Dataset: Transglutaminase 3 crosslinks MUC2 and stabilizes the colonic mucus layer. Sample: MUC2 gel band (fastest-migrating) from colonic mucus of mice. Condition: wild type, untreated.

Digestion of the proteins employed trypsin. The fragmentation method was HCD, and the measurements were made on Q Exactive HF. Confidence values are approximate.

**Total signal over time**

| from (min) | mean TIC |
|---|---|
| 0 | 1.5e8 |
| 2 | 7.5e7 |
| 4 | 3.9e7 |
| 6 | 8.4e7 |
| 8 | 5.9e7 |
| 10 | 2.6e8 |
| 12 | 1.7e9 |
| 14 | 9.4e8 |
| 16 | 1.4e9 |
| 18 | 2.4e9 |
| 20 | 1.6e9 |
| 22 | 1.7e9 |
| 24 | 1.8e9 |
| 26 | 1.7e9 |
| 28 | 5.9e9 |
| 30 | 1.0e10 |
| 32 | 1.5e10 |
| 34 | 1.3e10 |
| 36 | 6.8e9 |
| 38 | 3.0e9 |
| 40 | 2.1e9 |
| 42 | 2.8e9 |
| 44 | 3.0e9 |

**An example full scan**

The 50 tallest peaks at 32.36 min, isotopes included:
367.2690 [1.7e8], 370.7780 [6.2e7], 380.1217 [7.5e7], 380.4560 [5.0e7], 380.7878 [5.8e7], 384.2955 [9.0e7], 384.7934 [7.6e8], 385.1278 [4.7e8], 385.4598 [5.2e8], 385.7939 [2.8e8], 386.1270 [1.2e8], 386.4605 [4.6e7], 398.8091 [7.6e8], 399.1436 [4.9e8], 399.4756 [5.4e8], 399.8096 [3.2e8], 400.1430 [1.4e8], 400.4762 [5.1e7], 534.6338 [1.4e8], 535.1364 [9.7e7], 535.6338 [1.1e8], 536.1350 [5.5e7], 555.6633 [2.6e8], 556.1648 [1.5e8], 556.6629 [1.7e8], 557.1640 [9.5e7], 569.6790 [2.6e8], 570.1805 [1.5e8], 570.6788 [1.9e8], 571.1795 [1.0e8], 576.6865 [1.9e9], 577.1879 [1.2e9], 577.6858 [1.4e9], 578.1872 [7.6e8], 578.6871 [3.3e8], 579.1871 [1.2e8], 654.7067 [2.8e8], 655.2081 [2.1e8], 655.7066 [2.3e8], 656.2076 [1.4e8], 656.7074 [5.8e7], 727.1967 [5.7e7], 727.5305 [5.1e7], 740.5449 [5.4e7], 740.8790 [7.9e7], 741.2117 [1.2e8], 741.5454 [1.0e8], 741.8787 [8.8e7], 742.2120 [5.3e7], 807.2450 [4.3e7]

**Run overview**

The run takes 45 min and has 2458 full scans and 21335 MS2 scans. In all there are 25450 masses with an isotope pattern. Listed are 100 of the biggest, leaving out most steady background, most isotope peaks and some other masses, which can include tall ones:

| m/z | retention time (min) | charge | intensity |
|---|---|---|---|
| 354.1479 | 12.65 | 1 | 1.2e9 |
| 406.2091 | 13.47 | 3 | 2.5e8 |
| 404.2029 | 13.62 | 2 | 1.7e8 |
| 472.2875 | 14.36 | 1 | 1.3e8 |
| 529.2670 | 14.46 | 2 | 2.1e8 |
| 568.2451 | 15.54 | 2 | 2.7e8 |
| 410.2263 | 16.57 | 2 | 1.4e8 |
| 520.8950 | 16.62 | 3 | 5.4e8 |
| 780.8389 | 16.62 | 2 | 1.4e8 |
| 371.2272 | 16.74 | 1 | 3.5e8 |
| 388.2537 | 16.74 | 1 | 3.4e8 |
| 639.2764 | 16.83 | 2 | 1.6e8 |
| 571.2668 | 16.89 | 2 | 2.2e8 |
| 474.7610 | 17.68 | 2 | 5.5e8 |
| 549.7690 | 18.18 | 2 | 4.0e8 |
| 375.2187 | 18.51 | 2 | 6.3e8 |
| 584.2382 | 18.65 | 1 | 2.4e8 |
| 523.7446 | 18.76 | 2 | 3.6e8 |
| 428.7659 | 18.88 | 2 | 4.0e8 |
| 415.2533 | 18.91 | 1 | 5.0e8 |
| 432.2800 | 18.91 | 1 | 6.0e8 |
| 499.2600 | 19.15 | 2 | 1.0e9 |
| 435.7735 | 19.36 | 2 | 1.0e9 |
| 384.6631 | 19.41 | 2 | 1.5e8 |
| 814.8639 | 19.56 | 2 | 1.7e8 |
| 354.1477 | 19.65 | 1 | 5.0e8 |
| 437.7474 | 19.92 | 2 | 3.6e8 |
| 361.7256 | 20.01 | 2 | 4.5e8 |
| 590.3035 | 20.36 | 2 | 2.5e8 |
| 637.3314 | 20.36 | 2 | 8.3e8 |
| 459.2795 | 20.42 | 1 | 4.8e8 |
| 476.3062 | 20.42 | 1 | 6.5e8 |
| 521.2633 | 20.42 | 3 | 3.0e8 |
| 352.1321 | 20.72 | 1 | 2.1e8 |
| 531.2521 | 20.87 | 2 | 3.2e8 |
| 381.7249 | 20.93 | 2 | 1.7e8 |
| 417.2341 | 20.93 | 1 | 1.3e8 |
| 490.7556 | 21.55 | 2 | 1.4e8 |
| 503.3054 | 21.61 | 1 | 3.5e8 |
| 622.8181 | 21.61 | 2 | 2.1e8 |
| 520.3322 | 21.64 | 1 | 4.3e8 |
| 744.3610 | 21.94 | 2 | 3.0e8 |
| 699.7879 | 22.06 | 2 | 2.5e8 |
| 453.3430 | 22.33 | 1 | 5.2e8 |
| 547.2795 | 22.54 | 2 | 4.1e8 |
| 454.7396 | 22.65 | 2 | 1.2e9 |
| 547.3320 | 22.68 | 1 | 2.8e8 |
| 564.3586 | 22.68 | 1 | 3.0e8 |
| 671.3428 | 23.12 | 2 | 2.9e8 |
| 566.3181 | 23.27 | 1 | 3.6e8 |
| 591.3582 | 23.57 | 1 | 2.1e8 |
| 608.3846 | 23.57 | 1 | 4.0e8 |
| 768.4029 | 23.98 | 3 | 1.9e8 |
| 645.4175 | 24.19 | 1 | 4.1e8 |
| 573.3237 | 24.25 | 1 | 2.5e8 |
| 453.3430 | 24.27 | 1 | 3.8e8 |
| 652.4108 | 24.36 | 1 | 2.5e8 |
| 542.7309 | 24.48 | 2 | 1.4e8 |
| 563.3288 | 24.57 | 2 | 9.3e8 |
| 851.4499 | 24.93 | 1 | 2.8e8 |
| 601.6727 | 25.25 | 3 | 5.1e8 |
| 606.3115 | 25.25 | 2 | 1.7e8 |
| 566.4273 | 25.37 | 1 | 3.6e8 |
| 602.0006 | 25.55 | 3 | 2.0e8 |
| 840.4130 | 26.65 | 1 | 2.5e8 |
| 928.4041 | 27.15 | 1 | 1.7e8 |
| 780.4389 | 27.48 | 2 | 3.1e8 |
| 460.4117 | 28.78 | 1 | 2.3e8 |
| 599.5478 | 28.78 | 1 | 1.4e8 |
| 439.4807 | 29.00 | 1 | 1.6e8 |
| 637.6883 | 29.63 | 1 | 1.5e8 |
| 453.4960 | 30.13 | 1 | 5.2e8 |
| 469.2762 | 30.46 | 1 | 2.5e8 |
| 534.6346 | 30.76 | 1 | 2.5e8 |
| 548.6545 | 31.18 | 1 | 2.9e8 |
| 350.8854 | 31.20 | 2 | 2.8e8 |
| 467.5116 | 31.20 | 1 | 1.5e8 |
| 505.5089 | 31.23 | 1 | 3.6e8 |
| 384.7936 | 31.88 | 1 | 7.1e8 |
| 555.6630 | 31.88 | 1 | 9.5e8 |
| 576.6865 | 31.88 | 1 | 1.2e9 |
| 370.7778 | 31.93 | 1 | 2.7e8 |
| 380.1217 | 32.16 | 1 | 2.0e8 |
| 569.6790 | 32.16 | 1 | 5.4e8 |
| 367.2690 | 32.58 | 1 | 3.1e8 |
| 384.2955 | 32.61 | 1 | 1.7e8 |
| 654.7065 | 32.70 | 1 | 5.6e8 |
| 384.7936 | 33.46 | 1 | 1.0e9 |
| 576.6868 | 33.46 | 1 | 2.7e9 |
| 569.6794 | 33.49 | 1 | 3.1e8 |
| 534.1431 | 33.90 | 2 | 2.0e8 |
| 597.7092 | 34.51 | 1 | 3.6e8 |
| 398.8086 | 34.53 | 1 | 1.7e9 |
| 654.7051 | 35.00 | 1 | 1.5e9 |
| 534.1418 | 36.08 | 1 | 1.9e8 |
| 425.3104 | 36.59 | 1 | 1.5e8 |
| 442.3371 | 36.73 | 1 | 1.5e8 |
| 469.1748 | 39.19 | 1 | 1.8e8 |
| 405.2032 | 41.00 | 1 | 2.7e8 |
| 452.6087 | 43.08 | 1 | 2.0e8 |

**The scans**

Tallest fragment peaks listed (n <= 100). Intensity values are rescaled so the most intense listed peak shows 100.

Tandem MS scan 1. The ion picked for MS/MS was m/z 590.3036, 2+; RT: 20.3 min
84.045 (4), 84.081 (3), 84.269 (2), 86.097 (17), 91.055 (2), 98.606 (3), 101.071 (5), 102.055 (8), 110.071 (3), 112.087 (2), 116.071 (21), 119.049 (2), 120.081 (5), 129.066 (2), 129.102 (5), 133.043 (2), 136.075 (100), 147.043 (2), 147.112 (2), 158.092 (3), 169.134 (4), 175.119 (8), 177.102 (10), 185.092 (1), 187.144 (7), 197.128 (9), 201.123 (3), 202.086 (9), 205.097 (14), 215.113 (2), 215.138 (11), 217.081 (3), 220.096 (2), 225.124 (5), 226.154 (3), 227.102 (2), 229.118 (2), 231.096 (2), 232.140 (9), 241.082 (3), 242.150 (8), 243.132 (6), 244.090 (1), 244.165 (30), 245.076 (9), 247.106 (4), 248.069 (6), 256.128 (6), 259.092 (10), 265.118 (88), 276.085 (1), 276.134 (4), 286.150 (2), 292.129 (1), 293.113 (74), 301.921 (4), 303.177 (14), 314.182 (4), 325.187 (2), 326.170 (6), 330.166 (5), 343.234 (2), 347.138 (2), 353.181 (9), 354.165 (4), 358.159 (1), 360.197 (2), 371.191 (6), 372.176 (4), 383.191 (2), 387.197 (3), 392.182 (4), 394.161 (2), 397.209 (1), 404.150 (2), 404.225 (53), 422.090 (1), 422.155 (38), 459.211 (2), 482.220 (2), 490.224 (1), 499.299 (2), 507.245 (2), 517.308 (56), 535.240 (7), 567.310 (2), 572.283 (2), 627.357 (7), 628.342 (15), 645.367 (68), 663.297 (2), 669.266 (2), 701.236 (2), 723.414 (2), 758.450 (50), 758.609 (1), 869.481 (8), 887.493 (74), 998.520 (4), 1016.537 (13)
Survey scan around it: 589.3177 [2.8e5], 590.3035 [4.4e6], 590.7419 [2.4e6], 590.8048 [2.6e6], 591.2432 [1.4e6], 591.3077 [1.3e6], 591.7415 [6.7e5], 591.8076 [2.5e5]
Peak annotations: 84.045 is Imm-E-H2O, 86.097 is Imm-L/I, 101.071 is Imm-Q, 102.055 is Imm-E, 112.087 is Imm-R-NH3, 129.066 is internal AG, 136.075 is Imm-Y, 158.092 is y1-NH3, 175.119 is y1, 187.144 is internal IT-CO, 197.128 is internal IT-H2O, 215.113 is y2-NH3, 215.138 is internal IT, 225.124 is internal EL-H2O, 231.096 is internal EE-CO, 232.140 is y2, 241.082 is internal EE-H2O, 242.150 is internal LQ, 243.132 is internal EL, 259.092 is internal EE, 265.118 is a2, 286.150 is y3-NH3, 293.113 is b2, 303.177 is y3, 314.182 is y6-H2O 2+, 353.181 is internal ELQ-H2O, 354.165 is internal EEL-H2O, 371.191 is internal ELQ, 372.176 is internal EEL, 387.197 is y4-NH3, 394.161 is a3, 404.225 is y4, 422.155 is b3, 499.299 is y5-H2O, 507.245 is a4, 517.308 is y5, 535.240 is b4, 627.357 is y6-H2O, 628.342 is y6-NH3, 645.367 is y6, 663.297 is b5, 758.450 is y7, 869.481 is y8-H2O, 887.493 is y8, 998.520 is y9-H2O, 1016.537 is y9
Likeliest peptide: YEELQITAGR - very high

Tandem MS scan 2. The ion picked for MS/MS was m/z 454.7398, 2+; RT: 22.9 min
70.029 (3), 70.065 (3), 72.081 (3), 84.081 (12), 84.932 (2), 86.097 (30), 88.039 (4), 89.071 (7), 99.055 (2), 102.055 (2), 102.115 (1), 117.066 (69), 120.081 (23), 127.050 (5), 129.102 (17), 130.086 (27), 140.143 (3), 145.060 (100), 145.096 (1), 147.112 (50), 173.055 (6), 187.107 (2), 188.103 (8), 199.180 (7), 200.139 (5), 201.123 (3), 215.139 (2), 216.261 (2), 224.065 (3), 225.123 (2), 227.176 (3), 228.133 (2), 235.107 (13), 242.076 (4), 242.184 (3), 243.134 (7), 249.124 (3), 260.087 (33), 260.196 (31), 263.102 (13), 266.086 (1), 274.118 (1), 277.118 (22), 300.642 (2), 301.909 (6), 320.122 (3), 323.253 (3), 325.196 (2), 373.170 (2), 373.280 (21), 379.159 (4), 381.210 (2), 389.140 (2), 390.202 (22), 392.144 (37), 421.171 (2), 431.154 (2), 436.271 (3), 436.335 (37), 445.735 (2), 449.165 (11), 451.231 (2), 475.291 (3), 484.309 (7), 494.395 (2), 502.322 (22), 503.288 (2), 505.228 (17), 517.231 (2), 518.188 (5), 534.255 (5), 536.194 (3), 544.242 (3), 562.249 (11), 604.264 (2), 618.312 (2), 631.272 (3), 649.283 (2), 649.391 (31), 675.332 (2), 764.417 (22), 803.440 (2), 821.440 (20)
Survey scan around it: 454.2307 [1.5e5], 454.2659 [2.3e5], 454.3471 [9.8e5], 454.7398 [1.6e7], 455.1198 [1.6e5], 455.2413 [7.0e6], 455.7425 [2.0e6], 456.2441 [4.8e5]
Peak annotations: 84.081 is Imm-K-NH3, 86.097 is Imm-L/I, 88.039 is Imm-D, 102.055 is Imm-E, 117.066 is a2, 120.081 is Imm-F, 127.050 is b2-H2O, 129.102 is y1-H2O, 130.086 is y1-NH3, 145.060 is b2, 147.112 is y1, 173.055 is internal GD, 199.180 is internal LI-CO, 215.139 is internal EL-CO, 225.123 is internal EL-H2O, 227.176 is internal LI, 235.107 is internal DF-CO, 242.076 is b3-H2O, 242.184 is y2-H2O, 243.134 is internal EL, 249.124 is internal FE-CO, 260.087 is b3, 260.196 is y2, 263.102 is internal DF, 277.118 is internal FE, 320.122 is internal GDF, 325.196 is y5 2+, 373.280 is y3, 389.140 is b4-H2O, 390.202 is internal FEL, 392.144 is internal DFE, 445.735 is p-H2O 2+, 449.165 is internal GDFE, 484.309 is y4-H2O, 502.322 is y4, 503.288 is internal FELI, 505.228 is internal DFEL, 518.188 is b5-H2O, 536.194 is b5, 631.272 is b6-H2O, 649.283 is b6, 649.391 is y5, 764.417 is y6, 821.440 is y7
Likeliest peptide: SGDFELIK - very high

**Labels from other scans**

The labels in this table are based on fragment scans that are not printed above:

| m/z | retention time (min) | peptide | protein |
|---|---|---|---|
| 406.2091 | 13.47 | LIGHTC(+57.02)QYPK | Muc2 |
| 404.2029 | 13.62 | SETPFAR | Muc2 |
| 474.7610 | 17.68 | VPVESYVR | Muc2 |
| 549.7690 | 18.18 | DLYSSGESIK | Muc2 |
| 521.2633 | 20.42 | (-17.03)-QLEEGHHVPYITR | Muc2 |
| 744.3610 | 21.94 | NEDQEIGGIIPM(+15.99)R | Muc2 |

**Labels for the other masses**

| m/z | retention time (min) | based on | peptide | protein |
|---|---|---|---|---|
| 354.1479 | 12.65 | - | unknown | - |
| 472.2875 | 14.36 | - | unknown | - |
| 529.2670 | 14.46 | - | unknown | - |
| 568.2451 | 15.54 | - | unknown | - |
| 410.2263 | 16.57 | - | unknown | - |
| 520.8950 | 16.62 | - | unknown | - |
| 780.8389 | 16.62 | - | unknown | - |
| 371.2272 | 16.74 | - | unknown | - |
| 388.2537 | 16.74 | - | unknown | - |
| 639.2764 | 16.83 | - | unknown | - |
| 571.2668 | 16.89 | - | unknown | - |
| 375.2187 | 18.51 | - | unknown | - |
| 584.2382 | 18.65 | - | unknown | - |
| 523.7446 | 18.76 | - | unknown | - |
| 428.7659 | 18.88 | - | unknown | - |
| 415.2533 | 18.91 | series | probably an ethoxylated polymer, in a series with steps of C2H4O | - |
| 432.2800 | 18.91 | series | probably an ethoxylated polymer, in a series with steps of C2H4O | - |
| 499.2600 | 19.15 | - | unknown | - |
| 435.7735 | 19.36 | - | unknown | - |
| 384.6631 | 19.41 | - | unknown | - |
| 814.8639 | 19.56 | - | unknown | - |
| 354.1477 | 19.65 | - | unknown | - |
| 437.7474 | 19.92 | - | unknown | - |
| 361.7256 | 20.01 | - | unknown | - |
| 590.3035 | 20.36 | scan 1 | YEELQITAGR | KRT1 of Homo sapiens (or a close relative), a contaminant |
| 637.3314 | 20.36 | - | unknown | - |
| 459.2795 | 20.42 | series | probably an ethoxylated polymer, in a series with steps of C2H4O | - |
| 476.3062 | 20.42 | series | probably an ethoxylated polymer, in a series with steps of C2H4O | - |
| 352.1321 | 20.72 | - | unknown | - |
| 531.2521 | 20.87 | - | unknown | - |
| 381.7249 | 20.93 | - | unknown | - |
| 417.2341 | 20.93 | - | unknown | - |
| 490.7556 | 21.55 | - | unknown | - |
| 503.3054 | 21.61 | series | probably an ethoxylated polymer, in a series with steps of C2H4O | - |
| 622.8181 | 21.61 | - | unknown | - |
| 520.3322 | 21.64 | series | probably an ethoxylated polymer, in a series with steps of C2H4O | - |
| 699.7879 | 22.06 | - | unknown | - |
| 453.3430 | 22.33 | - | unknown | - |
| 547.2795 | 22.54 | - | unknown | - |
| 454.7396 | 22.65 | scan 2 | SGDFELIK | Muc2 |
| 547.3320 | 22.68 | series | probably an ethoxylated polymer, in a series with steps of C2H4O | - |
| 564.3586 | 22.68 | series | probably an ethoxylated polymer, in a series with steps of C2H4O | - |
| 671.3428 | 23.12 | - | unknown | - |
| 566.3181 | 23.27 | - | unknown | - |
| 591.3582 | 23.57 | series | probably an ethoxylated polymer, in a series with steps of C2H4O | - |
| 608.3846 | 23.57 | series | probably an ethoxylated polymer, in a series with steps of C2H4O | - |
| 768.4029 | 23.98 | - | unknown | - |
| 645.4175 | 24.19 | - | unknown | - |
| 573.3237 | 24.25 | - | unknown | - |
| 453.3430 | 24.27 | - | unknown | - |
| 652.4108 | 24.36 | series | probably an ethoxylated polymer, in a series with steps of C2H4O | - |
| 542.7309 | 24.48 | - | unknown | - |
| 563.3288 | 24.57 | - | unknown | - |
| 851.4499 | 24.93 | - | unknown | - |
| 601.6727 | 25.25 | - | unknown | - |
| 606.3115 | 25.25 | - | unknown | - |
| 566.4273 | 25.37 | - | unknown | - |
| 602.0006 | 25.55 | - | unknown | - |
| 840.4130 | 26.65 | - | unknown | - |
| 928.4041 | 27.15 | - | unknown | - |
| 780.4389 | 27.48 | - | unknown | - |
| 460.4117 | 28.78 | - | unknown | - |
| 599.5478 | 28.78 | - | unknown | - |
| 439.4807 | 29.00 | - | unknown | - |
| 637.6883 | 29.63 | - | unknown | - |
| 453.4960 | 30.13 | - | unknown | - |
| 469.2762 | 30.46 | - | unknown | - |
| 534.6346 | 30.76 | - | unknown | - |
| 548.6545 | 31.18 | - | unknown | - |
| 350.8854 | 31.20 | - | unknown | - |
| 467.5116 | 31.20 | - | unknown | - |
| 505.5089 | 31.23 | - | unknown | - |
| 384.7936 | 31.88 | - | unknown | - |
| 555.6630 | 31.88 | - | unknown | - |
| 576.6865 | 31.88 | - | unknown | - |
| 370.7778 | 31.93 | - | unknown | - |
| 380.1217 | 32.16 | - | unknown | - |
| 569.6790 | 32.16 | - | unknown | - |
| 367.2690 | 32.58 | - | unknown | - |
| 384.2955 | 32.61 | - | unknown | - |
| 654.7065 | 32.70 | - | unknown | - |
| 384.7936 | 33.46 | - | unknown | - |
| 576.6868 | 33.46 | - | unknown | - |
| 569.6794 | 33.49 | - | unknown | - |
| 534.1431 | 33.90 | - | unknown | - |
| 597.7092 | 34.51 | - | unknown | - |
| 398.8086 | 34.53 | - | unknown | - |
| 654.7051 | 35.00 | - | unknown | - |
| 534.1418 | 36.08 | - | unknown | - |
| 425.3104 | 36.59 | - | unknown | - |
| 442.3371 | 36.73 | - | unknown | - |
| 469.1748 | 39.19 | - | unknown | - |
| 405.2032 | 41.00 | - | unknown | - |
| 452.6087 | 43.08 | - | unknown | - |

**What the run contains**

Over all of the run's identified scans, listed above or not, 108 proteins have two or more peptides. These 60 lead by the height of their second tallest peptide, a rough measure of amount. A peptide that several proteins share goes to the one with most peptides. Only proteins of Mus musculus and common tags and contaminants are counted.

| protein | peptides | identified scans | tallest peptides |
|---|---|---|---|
| Mucin-2 (Muc2, Q80Z19) | 56 | 148 | 1.2e9 8.5e8 5.5e8 |
| Keratin, type II cytoskeletal 2 epidermal (KRT2, P35908, Homo sapiens), a common contaminant | 18 | 30 | 4.3e8 3.0e8 1.7e8 |
| Keratin, type I cytoskeletal 10 (KRT10, P13645, Homo sapiens), a common contaminant | 22 | 39 | 3.0e8 1.9e8 1.3e8 |
| Keratin, type II cytoskeletal 1 (KRT1, P04264, Homo sapiens), a common contaminant | 13 | 22 | 2.5e8 1.9e8 1.4e8 |
| Trypsin (P00761, Sus scrofa), a common contaminant | 2 | 12 | 9.6e8 1.3e8 |
| Mucin-2 (Fcgbp, E9Q9C6) | 23 | 32 | 3.1e7 2.7e7 2.3e7 |
| Actin, cytoplasmic 2 (Actg1, P63260) (or a close relative) | 5 | 6 | 2.5e7 2.4e7 1.2e7 |
| Keratin, type II cytoskeletal 8 (Krt8, P11679) | 8 | 9 | 4.5e7 2.3e7 1.6e7 |
| Transgelin (Tagln, P37804) | 7 | 12 | 2.6e7 2.2e7 1.2e7 |
| Galectin-4 (Lgals4, Q8K419) | 6 | 9 | 2.4e7 2.1e7 1.7e7 |
| Keratin, type I cytoskeletal 19 (Krt19, P19001) | 19 | 23 | 1.5e7 1.4e7 1.3e7 |
| Mucin-4 (Muc4, Q8JZM8) | 4 | 5 | 1.7e7 1.3e7 0 |
| Histone H1.2 (H1-2, P15864) | 5 | 6 | 2.6e7 1.2e7 8.9e6 |
| Histone H2A type 1-B (H2ac4, C0HKE1) (or a close relative) | 2 | 3 | 1.3e7 1.1e7 |
| Albumin (Alb, P07724) | 9 | 13 | 1.1e7 9.8e6 7.7e6 |
| Keratin, type I cytoskeletal 9 (KRT9, P35527, Homo sapiens), a common contaminant | 7 | 14 | 1.2e7 9.6e6 8.9e6 |
| Keratin, type II cytoskeletal 5 (KRT5, P13647, Homo sapiens), a common contaminant | 8 | 9 | 1.0e7 8.6e6 5.3e6 |
| Histone H4 (H4c1, P62806) | 3 | 4 | 8.9e6 8.3e6 7.0e6 |
| Actin, alpha skeletal muscle (Acta1, P68134) (or a close relative) | 2 | 2 | 1.3e7 8.3e6 |
| Hemoglobin subunit alpha (Hba, P01942) | 4 | 4 | 8.0e6 7.8e6 2.7e6 |
| Histone H1.4 (H1-4, P43274) | 3 | 4 | 1.0e7 7.0e6 1.4e6 |
| Elongation factor 1-alpha 1 (Eef1a1, P10126) | 6 | 10 | 1.7e7 6.5e6 5.1e6 |
| Beta-globin (Hbb-bs, A8DUK4) | 6 | 8 | 9.5e6 5.9e6 2.3e6 |
| AHNAK nucleoprotein (Ahnak, E9Q616) | 24 | 27 | 1.5e7 5.1e6 4.2e6 |
| Albumin (ALB, P02769, Bos taurus), a common contaminant | 8 | 8 | 1.0e7 4.9e6 3.2e6 |
| Annexin A11 (Anxa11, P97384) | 5 | 5 | 6.6e6 4.2e6 3.8e6 |
| Anterior gradient protein 2 homolog (Agr2, O88312) | 2 | 2 | 6.2e6 4.2e6 |
| Tubulin beta-5 chain (Tubb5, P99024) | 7 | 7 | 4.9e6 3.8e6 2.8e6 |
| Catenin beta-1 (Ctnnb1, Q02248) | 8 | 8 | 3.8e6 3.2e6 2.9e6 |
| Calcium-activated chloride channel regulator 1 (Clca1, Q9D7Z6) | 9 | 11 | 4.9e6 3.1e6 3.0e6 |
| Histone H2B type 1-C/E/G (H2bc4, Q6ZWY9) (or a close relative) | 3 | 3 | 7.2e6 3.1e6 1.8e6 |
| Glyceraldehyde-3-phosphate dehydrogenase (Gapdh, P16858) | 3 | 4 | 3.1e6 3.0e6 2.2e6 |
| Heterogeneous nuclear ribonucleoprotein U (Hnrnpu, Q8VEK3) | 3 | 3 | 3.3e6 3.0e6 7.6e5 |
| Myosin-14 (Myh14, Q6URW6) | 21 | 21 | 3.5e6 2.8e6 2.2e6 |
| Calponin-1 (Cnn1, Q08091) | 4 | 4 | 3.3e6 2.6e6 1.8e6 |
| Keratin, type I cytoskeletal 20 (Krt20, Q9D312) | 9 | 10 | 2.9e6 2.5e6 2.4e6 |
| Histone H1.5 (H1-5, P43276) | 3 | 3 | 3.6e6 2.5e6 1.6e6 |
| Myosin-11 (Myh11, O08638) | 11 | 13 | 2.9e6 2.4e6 2.2e6 |
| Annexin A1 (Anxa1, P10107) | 7 | 8 | 6.3e6 2.3e6 2.0e6 |
| Desmoplakin (Dsp, E9Q557) | 6 | 6 | 2.3e6 2.3e6 1.7e6 |
| Methanethiol oxidase (Selenbp1, P17563) | 5 | 6 | 4.4e6 2.2e6 2.1e6 |
| Keratin, type I cytoskeletal 14 (KRT14, P02533, Homo sapiens), a common contaminant | 2 | 2 | 2.3e6 2.1e6 |
| Keratin, type II cytoskeletal 7 (Krt7, Q9DCV7) | 5 | 5 | 2.0e6 2.0e6 1.9e6 |
| Peroxiredoxin-1 (Prdx1, P35700) | 3 | 3 | 4.3e6 2.0e6 0 |
| Plectin (Plec, Q9QXS1) | 29 | 30 | 4.0e6 1.9e6 1.6e6 |
| Myosin-9 (Myh9, Q8VDD5) | 10 | 10 | 5.8e6 1.9e6 1.7e6 |
| Prelamin-A/C (Lmna, P48678) | 7 | 7 | 2.6e6 1.9e6 1.7e6 |
| Catenin alpha-1 (Ctnna1, P26231) | 5 | 5 | 2.6e6 1.9e6 1.8e6 |
| Catenin delta-1 (Ctnnd1, P30999) | 2 | 2 | 2.7e6 1.8e6 |
| Spectrin beta chain, non-erythrocytic 1 (Sptbn1, Q62261) | 8 | 8 | 2.1e6 1.7e6 1.6e6 |
| Glutamine--fructose-6-phosphate aminotransferase [isomerizing] 1 (Gfpt1, P47856) | 6 | 6 | 1.8e6 1.7e6 1.7e6 |
| Large ribosomal subunit protein eL29 (Rpl29, P47915) | 2 | 2 | 1.8e6 1.7e6 |
| Keratin, type I cytoskeletal 14 (Krt14, Q61781) (or a close relative), a common contaminant | 3 | 5 | 4.1e6 1.6e6 8.8e5 |
| Mucin 17, cell surface associated (Muc17, E9PWP7) | 2 | 2 | 2.1e6 1.6e6 |
| Spectrin alpha chain, non-erythrocytic 1 (Sptan1, P16546) | 16 | 16 | 1.8e6 1.5e6 1.5e6 |
| Ras GTPase-activating-like protein IQGAP1 (Iqgap1, Q9JKF1) | 7 | 7 | 3.7e6 1.5e6 1.4e6 |
| Keratin, type I cytoskeletal 18 (Krt18, P05784) | 6 | 6 | 2.6e6 1.5e6 1.5e6 |
| Clathrin heavy chain 1 (Cltc, Q68FD5) | 9 | 9 | 1.5e6 1.4e6 1.4e6 |
| Desmin (Des, P31001) | 7 | 7 | 1.8e6 1.4e6 9.4e5 |
| Polyadenylate-binding protein 1 (Pabpc1, P29341) | 5 | 5 | 2.3e6 1.4e6 1.2e6 |